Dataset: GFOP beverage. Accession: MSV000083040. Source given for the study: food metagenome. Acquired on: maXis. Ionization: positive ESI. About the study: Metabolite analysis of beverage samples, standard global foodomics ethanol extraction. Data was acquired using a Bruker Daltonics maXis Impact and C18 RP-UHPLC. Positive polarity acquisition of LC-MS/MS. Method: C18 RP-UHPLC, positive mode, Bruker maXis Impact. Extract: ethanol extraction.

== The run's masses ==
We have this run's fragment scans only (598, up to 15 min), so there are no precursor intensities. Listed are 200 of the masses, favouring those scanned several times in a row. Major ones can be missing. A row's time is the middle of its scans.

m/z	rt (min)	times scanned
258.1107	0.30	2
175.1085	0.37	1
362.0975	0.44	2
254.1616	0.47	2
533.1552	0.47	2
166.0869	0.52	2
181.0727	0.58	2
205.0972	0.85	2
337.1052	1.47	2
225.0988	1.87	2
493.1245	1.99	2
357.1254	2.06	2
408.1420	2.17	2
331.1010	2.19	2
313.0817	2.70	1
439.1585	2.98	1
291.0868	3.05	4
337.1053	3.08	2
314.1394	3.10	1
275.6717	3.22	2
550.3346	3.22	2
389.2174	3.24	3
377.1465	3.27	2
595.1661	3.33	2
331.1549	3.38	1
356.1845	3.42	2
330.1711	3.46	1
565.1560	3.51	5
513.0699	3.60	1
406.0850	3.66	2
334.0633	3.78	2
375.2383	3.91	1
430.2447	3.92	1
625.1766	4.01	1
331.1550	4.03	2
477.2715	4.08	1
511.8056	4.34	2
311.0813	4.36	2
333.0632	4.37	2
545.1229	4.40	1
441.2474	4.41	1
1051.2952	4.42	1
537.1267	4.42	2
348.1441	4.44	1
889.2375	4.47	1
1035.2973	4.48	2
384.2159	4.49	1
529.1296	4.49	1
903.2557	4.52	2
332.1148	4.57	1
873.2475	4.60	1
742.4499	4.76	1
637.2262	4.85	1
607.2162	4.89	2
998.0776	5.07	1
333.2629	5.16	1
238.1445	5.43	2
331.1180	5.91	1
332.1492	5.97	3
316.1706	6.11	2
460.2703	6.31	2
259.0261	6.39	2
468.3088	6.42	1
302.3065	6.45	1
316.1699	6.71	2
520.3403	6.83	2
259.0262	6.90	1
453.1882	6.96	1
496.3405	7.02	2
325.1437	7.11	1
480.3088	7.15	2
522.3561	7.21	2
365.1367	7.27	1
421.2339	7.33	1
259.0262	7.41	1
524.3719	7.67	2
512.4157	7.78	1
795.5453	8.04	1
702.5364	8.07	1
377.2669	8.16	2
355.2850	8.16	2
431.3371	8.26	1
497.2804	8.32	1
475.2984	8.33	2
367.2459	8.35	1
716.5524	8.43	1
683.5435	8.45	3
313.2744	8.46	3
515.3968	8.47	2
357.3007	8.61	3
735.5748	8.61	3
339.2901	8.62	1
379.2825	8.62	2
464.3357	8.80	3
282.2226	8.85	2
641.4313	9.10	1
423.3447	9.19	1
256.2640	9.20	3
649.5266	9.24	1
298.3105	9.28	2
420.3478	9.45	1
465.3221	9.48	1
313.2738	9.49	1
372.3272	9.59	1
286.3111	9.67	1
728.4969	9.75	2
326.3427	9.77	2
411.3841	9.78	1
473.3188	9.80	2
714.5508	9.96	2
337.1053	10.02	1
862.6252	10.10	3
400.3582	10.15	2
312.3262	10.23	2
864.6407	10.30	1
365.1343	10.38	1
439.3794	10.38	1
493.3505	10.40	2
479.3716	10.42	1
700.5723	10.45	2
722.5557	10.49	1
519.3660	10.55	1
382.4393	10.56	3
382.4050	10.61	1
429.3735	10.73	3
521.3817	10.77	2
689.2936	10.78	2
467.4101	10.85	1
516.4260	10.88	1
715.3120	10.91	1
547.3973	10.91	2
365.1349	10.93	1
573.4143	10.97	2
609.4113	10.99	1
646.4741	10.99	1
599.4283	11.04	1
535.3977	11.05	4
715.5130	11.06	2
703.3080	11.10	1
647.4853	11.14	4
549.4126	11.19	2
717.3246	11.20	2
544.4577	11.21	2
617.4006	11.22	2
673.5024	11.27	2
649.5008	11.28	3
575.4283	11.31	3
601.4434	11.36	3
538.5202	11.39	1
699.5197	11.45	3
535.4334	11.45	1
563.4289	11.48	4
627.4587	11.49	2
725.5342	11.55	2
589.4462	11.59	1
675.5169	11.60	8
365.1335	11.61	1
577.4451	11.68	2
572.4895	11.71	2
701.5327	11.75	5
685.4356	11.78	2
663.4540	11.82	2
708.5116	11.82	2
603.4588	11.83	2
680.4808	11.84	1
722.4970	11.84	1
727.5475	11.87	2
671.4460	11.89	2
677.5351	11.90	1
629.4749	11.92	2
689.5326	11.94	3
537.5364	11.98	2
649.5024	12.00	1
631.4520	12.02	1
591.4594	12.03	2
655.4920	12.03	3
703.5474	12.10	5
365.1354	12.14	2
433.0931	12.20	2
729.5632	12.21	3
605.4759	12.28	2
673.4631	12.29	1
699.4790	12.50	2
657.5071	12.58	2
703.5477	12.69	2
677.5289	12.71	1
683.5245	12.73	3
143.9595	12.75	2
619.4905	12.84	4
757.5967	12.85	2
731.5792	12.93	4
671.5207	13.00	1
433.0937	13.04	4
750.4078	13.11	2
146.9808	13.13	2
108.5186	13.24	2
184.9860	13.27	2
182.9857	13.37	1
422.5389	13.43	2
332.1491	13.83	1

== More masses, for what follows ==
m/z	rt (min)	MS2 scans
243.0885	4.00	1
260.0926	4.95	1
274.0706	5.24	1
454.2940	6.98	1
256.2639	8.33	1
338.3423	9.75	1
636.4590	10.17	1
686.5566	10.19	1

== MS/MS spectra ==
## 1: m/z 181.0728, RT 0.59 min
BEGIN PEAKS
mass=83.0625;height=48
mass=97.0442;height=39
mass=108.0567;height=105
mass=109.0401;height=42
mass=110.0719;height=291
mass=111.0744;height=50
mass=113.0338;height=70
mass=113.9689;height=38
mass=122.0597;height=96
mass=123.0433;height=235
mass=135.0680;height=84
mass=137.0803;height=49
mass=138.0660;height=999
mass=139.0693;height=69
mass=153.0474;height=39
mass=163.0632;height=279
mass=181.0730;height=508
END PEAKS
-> C7H8N4O2, seen as [M+H]+. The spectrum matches Theobromine, Cn1cnc2c1c(=O)[nH]c(=O)n2C (MSI level 2). Class: Organoheterocyclic compounds > Imidazopyrimidines.
Annotated peaks: m/z 108.0567 C5H6N3+ (loss of C2H3NO2); m/z 110.0719 C5H8N3+ (loss of C2HNO2); m/z 135.0680 C6H7N4+ (loss of CH2O2); m/z 138.0660 C6H8N3O+ (loss of HNCO); m/z 181.0730 C7H9N4O2+ (precursor)

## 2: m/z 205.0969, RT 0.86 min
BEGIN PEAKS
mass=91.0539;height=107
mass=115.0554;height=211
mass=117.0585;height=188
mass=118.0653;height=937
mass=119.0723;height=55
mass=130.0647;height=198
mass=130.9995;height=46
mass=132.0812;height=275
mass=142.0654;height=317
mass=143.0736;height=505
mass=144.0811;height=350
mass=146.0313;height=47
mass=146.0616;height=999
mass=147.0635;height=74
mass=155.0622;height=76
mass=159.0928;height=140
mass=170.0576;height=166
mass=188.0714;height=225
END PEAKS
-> Tryptophan, C11H12N2O2, [M+H]+, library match (level 2). SMILES NC(Cc1c[nH]c2ccccc12)C(=O)O. Class: Indoles and derivatives.
Annotated peaks: m/z 91.0539 C7H7+; m/z 115.0554 C9H7+ (loss of C2H6N2O2); m/z 117.0585 C8H7N+•; m/z 118.0653 C8H8N+ (piece *c1c[nH]c2ccccc12); m/z 132.0812 C9H10N+ (piece *Cc1c[nH]c2ccccc12); m/z 142.0654 C10H8N+ (loss of CH5NO2); m/z 143.0736 C10H9N+•; m/z 144.0811 C10H10N+ (loss of CH3NO2); m/z 146.0616 C9H8NO+ (loss of C2H5NO); m/z 159.0928 C10H11N2+ tryptophan immonium; m/z 188.0714 C11H10NO2+ (loss of NH3)

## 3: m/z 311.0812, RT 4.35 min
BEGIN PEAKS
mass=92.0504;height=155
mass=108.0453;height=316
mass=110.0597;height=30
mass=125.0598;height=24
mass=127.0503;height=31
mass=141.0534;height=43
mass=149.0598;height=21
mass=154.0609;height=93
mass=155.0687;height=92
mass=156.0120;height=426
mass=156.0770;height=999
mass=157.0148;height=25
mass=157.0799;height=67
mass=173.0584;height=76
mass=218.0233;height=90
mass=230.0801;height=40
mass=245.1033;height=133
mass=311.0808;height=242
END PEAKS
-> Likely Sulfadimethoxine, COc1cc(NS(=O)(=O)c2ccc(N)cc2)nc(OC)n1 (C12H14N4O4S, [M+H]+). Likely class: Benzene and substituted derivatives.
Chance of each structure for C12H14N4O4S [M+H]+: Sulfadimethoxine, COc1cc(NS(=O)(=O)c2ccc(N)cc2)nc(OC)n1, p=0.79; sulphamoprine, COc1cc(OC)nc(NS(=O)(=O)c2ccc(N)cc2)n1, p=0.09; Sulfadoxine, COc1ncnc(NS(=O)(=O)c2ccc(N)cc2)c1OC, p=0.05; something else, p=0.07
Annotated peaks: m/z 92.0504 C6H6N+ (piece *c1ccc(N)cc1); m/z 108.0453 C6H6NO+; m/z 154.0609 C6H8N3O2+ (piece *Nc1cc(OC)nc(OC)n1); m/z 156.0120 C6H6NO2S+ (piece *S(=O)(=O)c1ccc(N)cc1); m/z 156.0770 C6H10N3O2+ (piece *Nc1cc(OC)nc(OC)n1); m/z 218.0233 C6H8N3O4S+ (piece *S(=O)(=O)Nc1cc(OC)nc(OC)n1); m/z 245.1033 C12H13N4O2+ (loss of H2O2S); m/z 311.0808 C12H15N4O4S+ (precursor)

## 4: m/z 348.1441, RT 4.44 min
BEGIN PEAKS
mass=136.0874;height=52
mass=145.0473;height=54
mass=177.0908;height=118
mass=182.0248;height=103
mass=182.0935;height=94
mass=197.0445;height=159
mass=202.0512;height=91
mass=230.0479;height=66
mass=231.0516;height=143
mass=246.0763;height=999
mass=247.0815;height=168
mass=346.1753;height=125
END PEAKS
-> [M+H]+ of C18H21NO6; a weak lead is Evoxine, COc1c2ccoc2nc2c(OC)c(OCC(O)C(C)(C)O)ccc12 or something close to it. Likely class: Quinolines and derivatives.
Chance of each structure for C18H21NO6 [M+H]+: Evoxine, COc1c2ccoc2nc2c(OC)c(OCC(O)C(C)(C)O)ccc12, p=0.23; COc1cc2nc3occc3c(OC)c2cc1OCC(O)C(C)(C)O, p=0.08; COc1cc2c(OC)c3ccoc3nc2cc1OCC(O)C(C)(C)O, p=0.05; something else, p=0.64
Annotated peaks: m/z 197.0445 C9H9O5+; m/z 202.0512 C11H8NO3+; m/z 246.0763 C13H12NO4+

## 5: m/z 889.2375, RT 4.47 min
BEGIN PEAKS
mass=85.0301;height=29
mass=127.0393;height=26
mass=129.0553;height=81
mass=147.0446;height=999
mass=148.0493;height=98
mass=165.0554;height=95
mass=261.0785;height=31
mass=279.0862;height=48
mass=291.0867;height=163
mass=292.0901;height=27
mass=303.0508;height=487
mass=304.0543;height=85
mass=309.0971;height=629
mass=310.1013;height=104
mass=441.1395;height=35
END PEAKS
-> [M+H]+, C41H44O22, C1(O)C(O)COC(OC2C(O)C(COC3OC(C)C(O)C(O)C3O)OC(Oc3c(-c4ccc(O)c(O)c4)oc4cc(O)cc(O)c4c3=O)C2OC(=O)C=Cc2ccc(O)cc2)C1O, camelliquercetiside C [level 2] A positional isomer or stereoisomer could give the same spectrum. (Phenylpropanoids and polyketides / Flavonoids).
Annotated peaks: m/z 127.0393 C6H7O3+; m/z 129.0553 C6H9O3+; m/z 147.0446 C9H7O2+; m/z 165.0554 C9H9O3+; m/z 291.0867 C15H15O6+; m/z 303.0508 C15H11O7+; m/z 309.0971 C15H17O7+; m/z 441.1395 C20H25O11+

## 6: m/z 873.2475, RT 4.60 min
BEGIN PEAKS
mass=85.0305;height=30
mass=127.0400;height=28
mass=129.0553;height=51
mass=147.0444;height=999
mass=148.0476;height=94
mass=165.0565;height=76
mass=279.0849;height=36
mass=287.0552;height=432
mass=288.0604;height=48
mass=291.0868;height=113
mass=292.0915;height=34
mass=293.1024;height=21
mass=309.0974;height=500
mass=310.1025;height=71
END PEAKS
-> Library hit: camellikaempferoside A; C41H44O21; [M+H]+; CC1OC(OCC2OC(Oc3c(-c4ccc(O)cc4)oc4cc(O)cc(O)c4c3=O)C(OC(=O)C=Cc3ccc(O)cc3)C(OC3OCC(O)C(O)C3O)C2O)C(O)C(O)C1O. Isomers are not excluded. Class: Phenylpropanoids and polyketides > Flavonoids.
Annotated peaks: m/z 127.0400 C6H7O3+; m/z 129.0553 C6H9O3+; m/z 147.0444 C9H7O2+; m/z 287.0552 C15H11O6+; m/z 291.0868 C15H15O6+; m/z 293.1024 C15H17O6+; m/z 309.0974 C15H17O7+

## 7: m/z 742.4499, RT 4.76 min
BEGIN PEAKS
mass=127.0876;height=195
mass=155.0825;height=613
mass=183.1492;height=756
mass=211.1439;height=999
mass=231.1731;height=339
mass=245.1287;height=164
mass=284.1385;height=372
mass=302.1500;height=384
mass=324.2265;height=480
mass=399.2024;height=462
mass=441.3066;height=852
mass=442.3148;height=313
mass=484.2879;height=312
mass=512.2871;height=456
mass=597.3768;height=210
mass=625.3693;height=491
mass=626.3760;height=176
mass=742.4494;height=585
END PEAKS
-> [M+H]+ of C38H59N7O8; a weak lead is CCC(C)C(NC(=O)C(NC(=O)C1CCCN1C(=O)C(Cc1ccccc1)NC(=O)C1CCCN1C(=O)CN)C(C)CC)C(=O)NC(C(=O)O)C(C)C or something close to it. Likely class: Polypeptides.
Chance of each structure for C38H59N7O8 [M+H]+: CCC(C)C(NC(=O)C(NC(=O)C1CCCN1C(=O)C(Cc1ccccc1)NC(=O)C1CCCN1C(=O)CN)C(C)CC)C(=O)NC(C(=O)O)C(C)C, p=0.42; CCC(C)C(NC(=O)C1CCCN1C(=O)C(Cc1ccccc1)NC(=O)C1CCCN1C(=O)CN)C(=O)NC(CC(C)C)C(=O)NC(C(=O)O)C(C)C, p=0.12; something else, p=0.46
Annotated peaks: m/z 127.0876 C6H11N2O+; m/z 155.0825 C7H11N2O2+; m/z 183.1492 C10H19N2O+; m/z 211.1439 C9H17N5O+•; m/z 231.1731 C14H21N3+•; m/z 245.1287 C14H17N2O2+; m/z 324.2265 C12H30N5O5+; m/z 399.2024 C20H31O8+; m/z 484.2879 C21H38N7O6+; m/z 597.3768 C32H49N6O5+; m/z 742.4494 C38H60N7O8+ (precursor)

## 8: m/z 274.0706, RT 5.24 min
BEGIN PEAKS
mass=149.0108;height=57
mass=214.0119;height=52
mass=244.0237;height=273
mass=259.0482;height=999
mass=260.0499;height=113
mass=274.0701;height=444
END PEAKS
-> Tentatively Flindersiamine, COc1c2ccoc2nc2c(OC)c3c(cc12)OCO3 (C14H11NO5, [M+H]+). Likely class: Quinolines and derivatives.
Chance of each structure for C14H11NO5 [M+H]+: Flindersiamine, COc1c2ccoc2nc2c(OC)c3c(cc12)OCO3, p=0.61; 5-Methoxymaculine, COc1c2c(cc3nc4occc4c(OC)c13)OCO2, p=0.13; something else, p=0.26
Annotated peaks: m/z 259.0482 C13H9NO5+•; m/z 274.0701 C14H12NO5+ (precursor)

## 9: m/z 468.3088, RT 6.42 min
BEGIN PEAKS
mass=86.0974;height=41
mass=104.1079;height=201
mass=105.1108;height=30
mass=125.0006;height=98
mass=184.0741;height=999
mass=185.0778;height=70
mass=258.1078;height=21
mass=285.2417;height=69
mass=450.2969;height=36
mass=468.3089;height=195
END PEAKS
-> LPC 14:0, C22H46NO7P, [M+H]+; lysophosphatidylcholine by its class-specific fragments. Branching and the place of the chain on the backbone are not determined.
Annotated peaks: m/z 86.0974 C5H12N+; m/z 104.1079 C5H14NO+; m/z 125.0006 C2H6O4P+; m/z 184.0741 C5H15NO4P+; m/z 468.3089 C22H47NO7P+ (precursor)

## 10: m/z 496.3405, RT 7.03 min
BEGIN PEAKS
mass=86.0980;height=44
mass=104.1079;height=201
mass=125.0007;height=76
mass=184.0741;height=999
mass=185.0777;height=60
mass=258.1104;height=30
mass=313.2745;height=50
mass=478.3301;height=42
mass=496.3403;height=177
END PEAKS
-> Fragments are those of a lysophosphatidylcholine. Mass fits LPC 16:0, C24H50NO7P, as [M+H]+.
Annotated peaks: m/z 104.1079 C5H14NO+; m/z 125.0007 C2H6O4P+; m/z 184.0741 C5H15NO4P+; m/z 313.2745 C19H37O3+; m/z 478.3301 C24H49NO6P+ (loss of H2O); m/z 496.3403 C24H51NO7P+ (precursor)

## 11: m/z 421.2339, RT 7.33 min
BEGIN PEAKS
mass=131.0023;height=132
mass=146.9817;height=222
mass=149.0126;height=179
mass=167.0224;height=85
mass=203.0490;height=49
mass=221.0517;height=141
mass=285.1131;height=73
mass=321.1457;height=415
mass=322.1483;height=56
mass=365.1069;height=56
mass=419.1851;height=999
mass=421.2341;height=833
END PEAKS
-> Tri(butoxyethyl)phosphate, CCCCOCCOP(=O)(OCCOCCCC)OCCOCCCC; C18H39O7P, [M+Na]+. No standard was run.

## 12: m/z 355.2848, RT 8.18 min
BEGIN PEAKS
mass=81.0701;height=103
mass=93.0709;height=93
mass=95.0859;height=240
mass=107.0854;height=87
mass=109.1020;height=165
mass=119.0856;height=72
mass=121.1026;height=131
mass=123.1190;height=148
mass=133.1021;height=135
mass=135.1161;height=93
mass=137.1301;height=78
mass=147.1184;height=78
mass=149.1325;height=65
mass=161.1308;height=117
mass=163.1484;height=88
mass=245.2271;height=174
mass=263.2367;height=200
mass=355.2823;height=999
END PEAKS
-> [M+H]+ of MG 18:2, C21H38O4; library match, given at the level the spectrum supports. Compound class: monoacylglycerol.
Annotated peaks: m/z 81.0701 C6H9+; m/z 93.0709 C7H9+; m/z 95.0859 C7H11+; m/z 107.0854 C8H11+; m/z 109.1020 C8H13+; m/z 119.0856 C9H11+; m/z 121.1026 C9H13+; m/z 133.1021 C10H13+; m/z 147.1184 C11H15+; m/z 149.1325 C11H17+; m/z 163.1484 C12H19+; m/z 245.2271 C18H29+; m/z 355.2823 C21H39O4+ (precursor)

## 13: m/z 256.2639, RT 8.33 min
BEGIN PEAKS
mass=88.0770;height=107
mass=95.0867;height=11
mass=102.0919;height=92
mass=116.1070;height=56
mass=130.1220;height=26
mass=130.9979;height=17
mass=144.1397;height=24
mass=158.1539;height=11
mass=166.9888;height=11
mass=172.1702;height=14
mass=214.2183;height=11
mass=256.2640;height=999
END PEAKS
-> Likely Palmitamide, CCCCCCCCCCCCCCCC(N)=O or a close isomer (C16H33NO, [M+H]+). Likely class: Fatty Acyls.
Annotated peaks: m/z 88.0770 C4H10NO+; m/z 95.0867 C7H11+; m/z 102.0919 C5H12NO+; m/z 116.1070 C6H14NO+; m/z 144.1397 C8H18NO+; m/z 158.1539 C9H20NO+ (loss of C7H14); m/z 172.1702 C10H22NO+ (loss of C6H12); m/z 214.2183 C13H28NO+ (loss of C3H6); m/z 256.2640 C16H34NO+ (precursor)

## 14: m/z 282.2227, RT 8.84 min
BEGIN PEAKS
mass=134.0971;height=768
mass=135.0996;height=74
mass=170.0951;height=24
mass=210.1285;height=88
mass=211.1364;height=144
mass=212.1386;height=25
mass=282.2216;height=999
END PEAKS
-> Tentatively N-phenyl-4-(2,4,4-trimethylpentan-2-yl)aniline, CC(C)(C)CC(C)(C)c1ccc(Nc2ccccc2)cc1 (C20H27N, [M+H]+). Likely class: Benzene and substituted derivatives.
Chance of each structure for C20H27N [M+H]+: N-phenyl-4-(2,4,4-trimethylpentan-2-yl)aniline, CC(C)(C)CC(C)(C)c1ccc(Nc2ccccc2)cc1, p=0.58; DBDPA, CC(C)(C)c1ccc(Nc2ccc(C(C)(C)C)cc2)cc1, p=0.10; 4-(2-methylheptan-2-yl)-N-phenylaniline, CCCCCC(C)(C)c1ccc(Nc2ccccc2)cc1, p=0.06; something else, p=0.26
Annotated peaks: m/z 134.0971 C9H12N+; m/z 210.1285 C15H16N+ (loss of C5H12); m/z 211.1364 C15H17N+•; m/z 282.2216 C20H28N+ (precursor)

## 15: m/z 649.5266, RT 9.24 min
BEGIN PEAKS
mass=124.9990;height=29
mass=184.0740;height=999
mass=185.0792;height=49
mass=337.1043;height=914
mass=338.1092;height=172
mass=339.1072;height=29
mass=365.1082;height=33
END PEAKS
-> sphingomyelin; SM 30:0;O2; C35H73N2O6P; [M+H]+.
Annotated peaks: m/z 184.0740 C5H15NO4P+

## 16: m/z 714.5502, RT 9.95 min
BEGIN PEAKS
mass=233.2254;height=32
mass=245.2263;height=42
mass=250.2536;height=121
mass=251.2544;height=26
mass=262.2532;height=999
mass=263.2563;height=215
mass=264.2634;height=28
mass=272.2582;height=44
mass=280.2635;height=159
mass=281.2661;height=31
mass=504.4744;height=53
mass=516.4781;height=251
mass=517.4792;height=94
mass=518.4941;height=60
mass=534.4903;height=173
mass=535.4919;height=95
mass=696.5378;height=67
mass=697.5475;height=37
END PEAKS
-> Tentatively the lipid HexCer 34:2;O3 (C40H75NO9, [M+H]+).
Annotated peaks: m/z 250.2536 C17H32N+; m/z 262.2532 C18H32N+; m/z 280.2635 C18H34NO+; m/z 516.4781 C34H62NO2+; m/z 518.4941 C34H64NO2+; m/z 534.4903 C34H64NO3+; m/z 535.4919 C38H63O+

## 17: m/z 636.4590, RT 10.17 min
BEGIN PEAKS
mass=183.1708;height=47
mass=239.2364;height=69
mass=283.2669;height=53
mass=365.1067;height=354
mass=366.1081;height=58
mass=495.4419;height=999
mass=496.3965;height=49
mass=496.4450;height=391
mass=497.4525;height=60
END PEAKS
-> Level 3: PE 28:0 | C33H66NO8P | [M+H]+. Sum composition; the individual chains are not resolved.
Annotated peaks: m/z 495.4419 C31H59O4+

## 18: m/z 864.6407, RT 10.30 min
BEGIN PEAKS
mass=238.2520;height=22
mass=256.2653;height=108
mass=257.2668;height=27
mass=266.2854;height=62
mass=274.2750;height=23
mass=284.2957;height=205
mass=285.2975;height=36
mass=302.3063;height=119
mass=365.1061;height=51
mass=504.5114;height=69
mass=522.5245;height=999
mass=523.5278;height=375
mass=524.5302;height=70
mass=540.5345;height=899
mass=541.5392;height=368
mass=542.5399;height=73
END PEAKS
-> Tentatively the lipid Hex2Cer 34:0;O2 (C46H89NO13, [M+H]+).

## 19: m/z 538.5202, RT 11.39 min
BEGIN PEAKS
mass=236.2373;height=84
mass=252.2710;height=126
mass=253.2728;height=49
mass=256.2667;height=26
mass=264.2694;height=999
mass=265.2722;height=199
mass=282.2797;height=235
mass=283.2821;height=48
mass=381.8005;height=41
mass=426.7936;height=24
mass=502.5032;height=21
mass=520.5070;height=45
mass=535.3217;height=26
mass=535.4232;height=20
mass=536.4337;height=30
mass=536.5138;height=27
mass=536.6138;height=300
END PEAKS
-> Cer 18:1;O2/16:0, C34H67NO3, [M+H]+; ceramide by its class-specific fragments.
Annotated peaks: m/z 236.2373 C16H30N+; m/z 264.2694 C18H34N+; m/z 282.2797 C18H36NO+

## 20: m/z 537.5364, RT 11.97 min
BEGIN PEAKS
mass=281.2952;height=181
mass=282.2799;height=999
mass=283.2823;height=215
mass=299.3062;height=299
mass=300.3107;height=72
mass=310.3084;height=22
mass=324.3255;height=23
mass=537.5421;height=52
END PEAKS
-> [M+H]+ of C34H68N2O2; a weak lead is N-[2-(hexadecanoylamino)ethyl]hexadecanamide, CCCCCCCCCCCCCCCC(=O)NCCNC(=O)CCCCCCCCCCCCCCC or something close to it. Likely class: Fatty Acyls.
Annotated peaks: m/z 281.2952 C18H37N2+; m/z 282.2799 C18H36NO+; m/z 299.3062 C18H39N2O+; m/z 537.5421 C34H69N2O2+ (precursor)

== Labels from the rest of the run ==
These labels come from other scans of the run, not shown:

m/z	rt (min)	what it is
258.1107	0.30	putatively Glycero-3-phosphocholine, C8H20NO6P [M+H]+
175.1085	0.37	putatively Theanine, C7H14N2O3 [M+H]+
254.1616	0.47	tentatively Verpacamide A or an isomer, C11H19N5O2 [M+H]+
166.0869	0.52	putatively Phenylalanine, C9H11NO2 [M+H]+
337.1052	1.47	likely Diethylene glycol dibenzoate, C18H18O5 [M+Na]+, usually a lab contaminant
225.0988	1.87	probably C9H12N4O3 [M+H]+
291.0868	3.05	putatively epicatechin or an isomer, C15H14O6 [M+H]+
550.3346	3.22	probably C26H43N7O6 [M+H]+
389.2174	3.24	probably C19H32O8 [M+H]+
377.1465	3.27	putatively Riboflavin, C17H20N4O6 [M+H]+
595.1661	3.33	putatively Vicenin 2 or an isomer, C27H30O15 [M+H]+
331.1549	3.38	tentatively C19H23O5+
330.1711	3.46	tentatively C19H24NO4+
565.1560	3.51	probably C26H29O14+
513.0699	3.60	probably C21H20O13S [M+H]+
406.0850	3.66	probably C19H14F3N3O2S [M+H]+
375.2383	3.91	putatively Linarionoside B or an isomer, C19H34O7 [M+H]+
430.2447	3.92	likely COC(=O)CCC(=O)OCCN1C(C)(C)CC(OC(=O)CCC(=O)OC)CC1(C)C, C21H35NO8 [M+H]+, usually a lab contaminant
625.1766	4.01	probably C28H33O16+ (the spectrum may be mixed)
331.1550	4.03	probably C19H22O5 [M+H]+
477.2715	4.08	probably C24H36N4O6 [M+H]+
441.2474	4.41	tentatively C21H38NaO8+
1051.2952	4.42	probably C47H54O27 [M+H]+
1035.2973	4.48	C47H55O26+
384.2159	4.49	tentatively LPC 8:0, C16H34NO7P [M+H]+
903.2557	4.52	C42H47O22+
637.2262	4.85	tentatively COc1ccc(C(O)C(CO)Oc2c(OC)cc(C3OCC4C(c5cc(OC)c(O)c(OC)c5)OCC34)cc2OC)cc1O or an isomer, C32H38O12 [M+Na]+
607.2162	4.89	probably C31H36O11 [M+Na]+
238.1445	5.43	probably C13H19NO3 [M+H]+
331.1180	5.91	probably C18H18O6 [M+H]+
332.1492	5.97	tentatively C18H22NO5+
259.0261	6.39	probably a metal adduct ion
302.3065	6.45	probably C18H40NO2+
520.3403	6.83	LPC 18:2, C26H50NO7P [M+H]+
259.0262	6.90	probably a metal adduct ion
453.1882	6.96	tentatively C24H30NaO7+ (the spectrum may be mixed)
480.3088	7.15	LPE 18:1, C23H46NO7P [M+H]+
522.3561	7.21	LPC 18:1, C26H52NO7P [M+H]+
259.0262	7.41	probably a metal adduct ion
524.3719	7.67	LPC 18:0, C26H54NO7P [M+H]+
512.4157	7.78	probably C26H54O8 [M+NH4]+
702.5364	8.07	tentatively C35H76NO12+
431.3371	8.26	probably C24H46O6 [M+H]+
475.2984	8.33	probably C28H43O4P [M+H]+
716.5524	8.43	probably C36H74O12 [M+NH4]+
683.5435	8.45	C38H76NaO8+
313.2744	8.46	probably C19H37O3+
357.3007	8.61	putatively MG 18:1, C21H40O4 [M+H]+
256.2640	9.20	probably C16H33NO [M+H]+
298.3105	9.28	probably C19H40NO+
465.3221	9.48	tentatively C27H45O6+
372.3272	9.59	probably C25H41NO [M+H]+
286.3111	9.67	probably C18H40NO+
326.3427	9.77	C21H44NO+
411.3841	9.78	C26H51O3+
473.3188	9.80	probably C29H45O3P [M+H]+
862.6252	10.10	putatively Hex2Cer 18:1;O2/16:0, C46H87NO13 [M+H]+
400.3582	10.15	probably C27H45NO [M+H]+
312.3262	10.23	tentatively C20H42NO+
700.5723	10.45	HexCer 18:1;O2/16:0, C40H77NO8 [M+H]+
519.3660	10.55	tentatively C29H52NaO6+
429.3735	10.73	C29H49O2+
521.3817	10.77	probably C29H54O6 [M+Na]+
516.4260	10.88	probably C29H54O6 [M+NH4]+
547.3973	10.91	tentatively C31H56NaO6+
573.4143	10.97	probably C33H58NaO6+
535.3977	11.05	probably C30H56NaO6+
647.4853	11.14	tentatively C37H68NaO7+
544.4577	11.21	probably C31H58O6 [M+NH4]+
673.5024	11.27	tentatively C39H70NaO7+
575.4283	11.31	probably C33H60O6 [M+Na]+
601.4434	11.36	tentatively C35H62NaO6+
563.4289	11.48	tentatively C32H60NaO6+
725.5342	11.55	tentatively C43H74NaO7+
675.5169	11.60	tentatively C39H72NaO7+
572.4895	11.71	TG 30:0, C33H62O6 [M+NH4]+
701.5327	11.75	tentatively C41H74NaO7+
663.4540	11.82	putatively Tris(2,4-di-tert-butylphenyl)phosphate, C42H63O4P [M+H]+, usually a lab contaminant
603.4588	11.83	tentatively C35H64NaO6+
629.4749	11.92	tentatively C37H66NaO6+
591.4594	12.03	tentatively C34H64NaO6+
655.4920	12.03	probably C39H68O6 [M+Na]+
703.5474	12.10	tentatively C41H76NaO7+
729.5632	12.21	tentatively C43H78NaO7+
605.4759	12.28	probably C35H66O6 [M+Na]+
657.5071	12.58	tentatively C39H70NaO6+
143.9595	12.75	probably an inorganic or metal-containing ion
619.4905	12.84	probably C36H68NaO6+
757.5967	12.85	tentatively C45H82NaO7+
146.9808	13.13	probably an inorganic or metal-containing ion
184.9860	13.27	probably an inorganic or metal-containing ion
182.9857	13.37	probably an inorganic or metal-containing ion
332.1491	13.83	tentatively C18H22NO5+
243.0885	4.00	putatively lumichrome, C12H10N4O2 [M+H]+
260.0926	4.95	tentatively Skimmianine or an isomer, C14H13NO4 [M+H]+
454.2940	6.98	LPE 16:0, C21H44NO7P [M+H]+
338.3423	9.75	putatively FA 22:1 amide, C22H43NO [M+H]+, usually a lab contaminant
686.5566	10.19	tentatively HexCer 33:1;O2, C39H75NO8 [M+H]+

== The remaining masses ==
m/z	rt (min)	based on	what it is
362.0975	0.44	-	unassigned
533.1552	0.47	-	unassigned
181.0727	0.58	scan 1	putatively Theobromine, C7H8N4O2 [M+H]+
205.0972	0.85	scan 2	putatively Tryptophan, C11H12N2O2 [M+H]+
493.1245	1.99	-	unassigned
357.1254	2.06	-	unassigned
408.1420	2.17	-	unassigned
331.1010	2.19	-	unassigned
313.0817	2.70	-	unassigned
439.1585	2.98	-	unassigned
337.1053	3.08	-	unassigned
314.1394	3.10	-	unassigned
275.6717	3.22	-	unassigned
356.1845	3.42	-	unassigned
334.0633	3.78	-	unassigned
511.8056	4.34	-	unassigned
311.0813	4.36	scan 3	likely Sulfadimethoxine, C12H14N4O4S [M+H]+, often an added standard
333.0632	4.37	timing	probably [M+Na]+ of the molecule that gives 311.0813 (likely Sulfadimethoxine), often an added standard
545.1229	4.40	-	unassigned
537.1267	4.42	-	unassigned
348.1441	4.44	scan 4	tentatively Evoxine or an isomer, C18H21NO6 [M+H]+
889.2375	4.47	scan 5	putatively camelliquercetiside C or an isomer, C41H44O22 [M+H]+
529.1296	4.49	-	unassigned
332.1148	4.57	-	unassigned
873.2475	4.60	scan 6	putatively camellikaempferoside A or an isomer, C41H44O21 [M+H]+
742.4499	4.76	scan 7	tentatively CCC(C)C(NC(=O)C(NC(=O)C1CCCN1C(=O)C(Cc1ccccc1)NC(=O)C1CCCN1C(=O)CN)C(C)CC)C(=O)NC(C(=O)O)C(C)C or an isomer, C38H59N7O8 [M+H]+
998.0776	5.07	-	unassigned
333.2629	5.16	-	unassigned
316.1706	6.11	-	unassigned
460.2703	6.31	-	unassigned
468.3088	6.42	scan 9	LPC 14:0, C22H46NO7P [M+H]+
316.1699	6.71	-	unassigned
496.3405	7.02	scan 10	LPC 16:0, C24H50NO7P [M+H]+
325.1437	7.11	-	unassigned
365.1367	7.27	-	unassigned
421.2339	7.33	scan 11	likely Tri(butoxyethyl)phosphate, C18H39O7P [M+Na]+, usually a lab contaminant
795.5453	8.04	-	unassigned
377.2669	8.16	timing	probably [M+Na]+ of the molecule that gives 355.2850 (putatively MG 18:2)
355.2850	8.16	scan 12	putatively MG 18:2, C21H38O4 [M+H]+
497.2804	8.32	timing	probably [M+Na]+ of the molecule that gives 475.2984 (C28H43O4P)
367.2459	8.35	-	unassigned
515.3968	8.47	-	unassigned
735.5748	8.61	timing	probably [2M+Na]+ of the molecule that gives 357.3007 (putatively MG 18:1)
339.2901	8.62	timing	probably [M+H-H2O]+ of the molecule that gives 357.3007 (putatively MG 18:1)
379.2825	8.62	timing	probably [M+Na]+ of the molecule that gives 357.3007 (putatively MG 18:1)
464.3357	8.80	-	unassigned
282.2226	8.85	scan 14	tentatively N-phenyl-4-(2,4,4-trimethylpentan-2-yl)aniline, C20H27N [M+H]+, usually a lab contaminant
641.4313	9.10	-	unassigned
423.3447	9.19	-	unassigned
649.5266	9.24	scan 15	SM 30:0;O2, C35H73N2O6P [M+H]+
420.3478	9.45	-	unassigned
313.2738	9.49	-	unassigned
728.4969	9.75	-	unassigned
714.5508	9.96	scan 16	tentatively HexCer 34:2;O3, C40H75NO9 [M+H]+
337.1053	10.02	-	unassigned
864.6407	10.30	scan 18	tentatively Hex2Cer 34:0;O2, C46H89NO13 [M+H]+
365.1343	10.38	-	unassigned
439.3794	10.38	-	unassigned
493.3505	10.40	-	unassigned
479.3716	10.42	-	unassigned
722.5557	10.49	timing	probably [M+Na]+ of the molecule that gives 700.5723 (HexCer 18:1;O2/16:0)
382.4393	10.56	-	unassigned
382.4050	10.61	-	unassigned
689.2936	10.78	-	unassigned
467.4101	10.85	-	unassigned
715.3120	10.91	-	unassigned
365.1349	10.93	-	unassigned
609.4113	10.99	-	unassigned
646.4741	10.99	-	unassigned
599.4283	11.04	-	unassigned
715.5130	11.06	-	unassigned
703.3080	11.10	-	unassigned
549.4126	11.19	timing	probably [M+Na]+ of the molecule that gives 544.4577 (C31H58O6)
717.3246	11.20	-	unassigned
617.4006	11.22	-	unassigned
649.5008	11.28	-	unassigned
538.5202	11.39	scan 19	Cer 18:1;O2/16:0, C34H67NO3 [M+H]+
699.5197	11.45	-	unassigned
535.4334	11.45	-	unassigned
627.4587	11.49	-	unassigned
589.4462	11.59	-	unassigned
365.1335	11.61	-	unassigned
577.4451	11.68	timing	probably [M+Na]+ of the molecule that gives 572.4895 (TG 30:0)
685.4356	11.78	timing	probably [M+Na]+ of the molecule that gives 663.4540 (putatively Tris(2,4-di-tert-butylphenyl)phosphate), usually a lab contaminant
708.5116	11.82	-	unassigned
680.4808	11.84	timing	probably [M+NH4]+ of the molecule that gives 663.4540 (putatively Tris(2,4-di-tert-butylphenyl)phosphate), usually a lab contaminant
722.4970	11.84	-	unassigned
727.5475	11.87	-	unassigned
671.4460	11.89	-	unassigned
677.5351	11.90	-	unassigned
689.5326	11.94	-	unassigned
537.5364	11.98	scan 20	tentatively N-[2-(hexadecanoylamino)ethyl]hexadecanamide or an isomer, C34H68N2O2 [M+H]+, usually a lab contaminant
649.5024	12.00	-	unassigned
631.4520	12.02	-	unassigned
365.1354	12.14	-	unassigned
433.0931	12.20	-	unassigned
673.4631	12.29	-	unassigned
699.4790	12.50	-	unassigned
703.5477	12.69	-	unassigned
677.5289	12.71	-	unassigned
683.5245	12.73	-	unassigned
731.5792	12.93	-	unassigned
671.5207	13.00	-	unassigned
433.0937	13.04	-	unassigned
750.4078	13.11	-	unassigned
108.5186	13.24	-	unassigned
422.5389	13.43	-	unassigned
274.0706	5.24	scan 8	tentatively Flindersiamine, C14H11NO5 [M+H]+
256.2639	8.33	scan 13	likely Palmitamide or an isomer, C16H33NO [M+H]+, usually a lab contaminant
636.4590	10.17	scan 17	PE 28:0, C33H66NO8P [M+H]+

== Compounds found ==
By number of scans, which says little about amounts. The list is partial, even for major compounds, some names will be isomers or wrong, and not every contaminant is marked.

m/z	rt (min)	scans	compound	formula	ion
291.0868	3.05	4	putatively epicatechin or an isomer	C15H14O6	[M+H]+
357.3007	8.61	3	putatively MG 18:1	C21H40O4	[M+H]+
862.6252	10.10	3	putatively Hex2Cer 18:1;O2/16:0	C46H87NO13	[M+H]+
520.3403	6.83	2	LPC 18:2	C26H50NO7P	[M+H]+
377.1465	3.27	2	putatively Riboflavin	C17H20N4O6	[M+H]+
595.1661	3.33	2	putatively Vicenin 2 or an isomer	C27H30O15	[M+H]+
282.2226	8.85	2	tentatively N-phenyl-4-(2,4,4-trimethylpentan-2-yl)aniline, usually a lab contaminant	C20H27N	[M+H]+
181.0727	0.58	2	putatively Theobromine	C7H8N4O2	[M+H]+
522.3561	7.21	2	LPC 18:1	C26H52NO7P	[M+H]+
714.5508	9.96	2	tentatively HexCer 34:2;O3	C40H75NO9	[M+H]+
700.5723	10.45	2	HexCer 18:1;O2/16:0	C40H77NO8	[M+H]+
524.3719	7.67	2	LPC 18:0	C26H54NO7P	[M+H]+
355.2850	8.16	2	putatively MG 18:2	C21H38O4	[M+H]+
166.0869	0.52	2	putatively Phenylalanine	C9H11NO2	[M+H]+
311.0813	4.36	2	likely Sulfadimethoxine, often an added standard	C12H14N4O4S	[M+H]+
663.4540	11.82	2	putatively Tris(2,4-di-tert-butylphenyl)phosphate, usually a lab contaminant	C42H63O4P	[M+H]+
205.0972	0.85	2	putatively Tryptophan	C11H12N2O2	[M+H]+
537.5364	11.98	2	tentatively N-[2-(hexadecanoylamino)ethyl]hexadecanamide or an isomer, usually a lab contaminant	C34H68N2O2	[M+H]+
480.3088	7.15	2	LPE 18:1	C23H46NO7P	[M+H]+
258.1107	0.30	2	putatively Glycero-3-phosphocholine	C8H20NO6P	[M+H]+
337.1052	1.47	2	likely Diethylene glycol dibenzoate, usually a lab contaminant	C18H18O5	[M+Na]+
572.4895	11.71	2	TG 30:0	C33H62O6	[M+NH4]+
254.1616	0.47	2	tentatively Verpacamide A or an isomer	C11H19N5O2	[M+H]+
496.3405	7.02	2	LPC 16:0	C24H50NO7P	[M+H]+
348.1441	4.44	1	tentatively Evoxine or an isomer	C18H21NO6	[M+H]+
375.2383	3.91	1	putatively Linarionoside B or an isomer	C19H34O7	[M+H]+
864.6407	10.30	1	tentatively Hex2Cer 34:0;O2	C46H89NO13	[M+H]+
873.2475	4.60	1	putatively camellikaempferoside A or an isomer	C41H44O21	[M+H]+
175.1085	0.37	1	putatively Theanine	C7H14N2O3	[M+H]+
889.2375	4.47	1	putatively camelliquercetiside C or an isomer	C41H44O22	[M+H]+
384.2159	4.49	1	tentatively LPC 8:0	C16H34NO7P	[M+H]+
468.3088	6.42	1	LPC 14:0	C22H46NO7P	[M+H]+
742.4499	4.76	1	tentatively CCC(C)C(NC(=O)C(NC(=O)C1CCCN1C(=O)C(Cc1ccccc1)NC(=O)C1CCCN1C(=O)CN)C(C)CC)C(=O)NC(C(=O)O)C(C)C or an isomer	C38H59N7O8	[M+H]+
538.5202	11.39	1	Cer 18:1;O2/16:0	C34H67NO3	[M+H]+
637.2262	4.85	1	tentatively COc1ccc(C(O)C(CO)Oc2c(OC)cc(C3OCC4C(c5cc(OC)c(O)c(OC)c5)OCC34)cc2OC)cc1O or an isomer	C32H38O12	[M+Na]+
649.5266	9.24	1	SM 30:0;O2	C35H73N2O6P	[M+H]+
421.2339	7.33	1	likely Tri(butoxyethyl)phosphate, usually a lab contaminant	C18H39O7P	[M+Na]+
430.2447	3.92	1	likely COC(=O)CCC(=O)OCCN1C(C)(C)CC(OC(=O)CCC(=O)OC)CC1(C)C, usually a lab contaminant	C21H35NO8	[M+H]+
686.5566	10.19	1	tentatively HexCer 33:1;O2	C39H75NO8	[M+H]+
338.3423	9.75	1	putatively FA 22:1 amide, usually a lab contaminant	C22H43NO	[M+H]+
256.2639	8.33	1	likely Palmitamide or an isomer, usually a lab contaminant	C16H33NO	[M+H]+
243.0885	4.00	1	putatively lumichrome	C12H10N4O2	[M+H]+
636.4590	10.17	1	PE 28:0	C33H66NO8P	[M+H]+
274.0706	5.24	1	tentatively Flindersiamine	C14H11NO5	[M+H]+
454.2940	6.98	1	LPE 16:0	C21H44NO7P	[M+H]+
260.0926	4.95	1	tentatively Skimmianine or an isomer	C14H13NO4	[M+H]+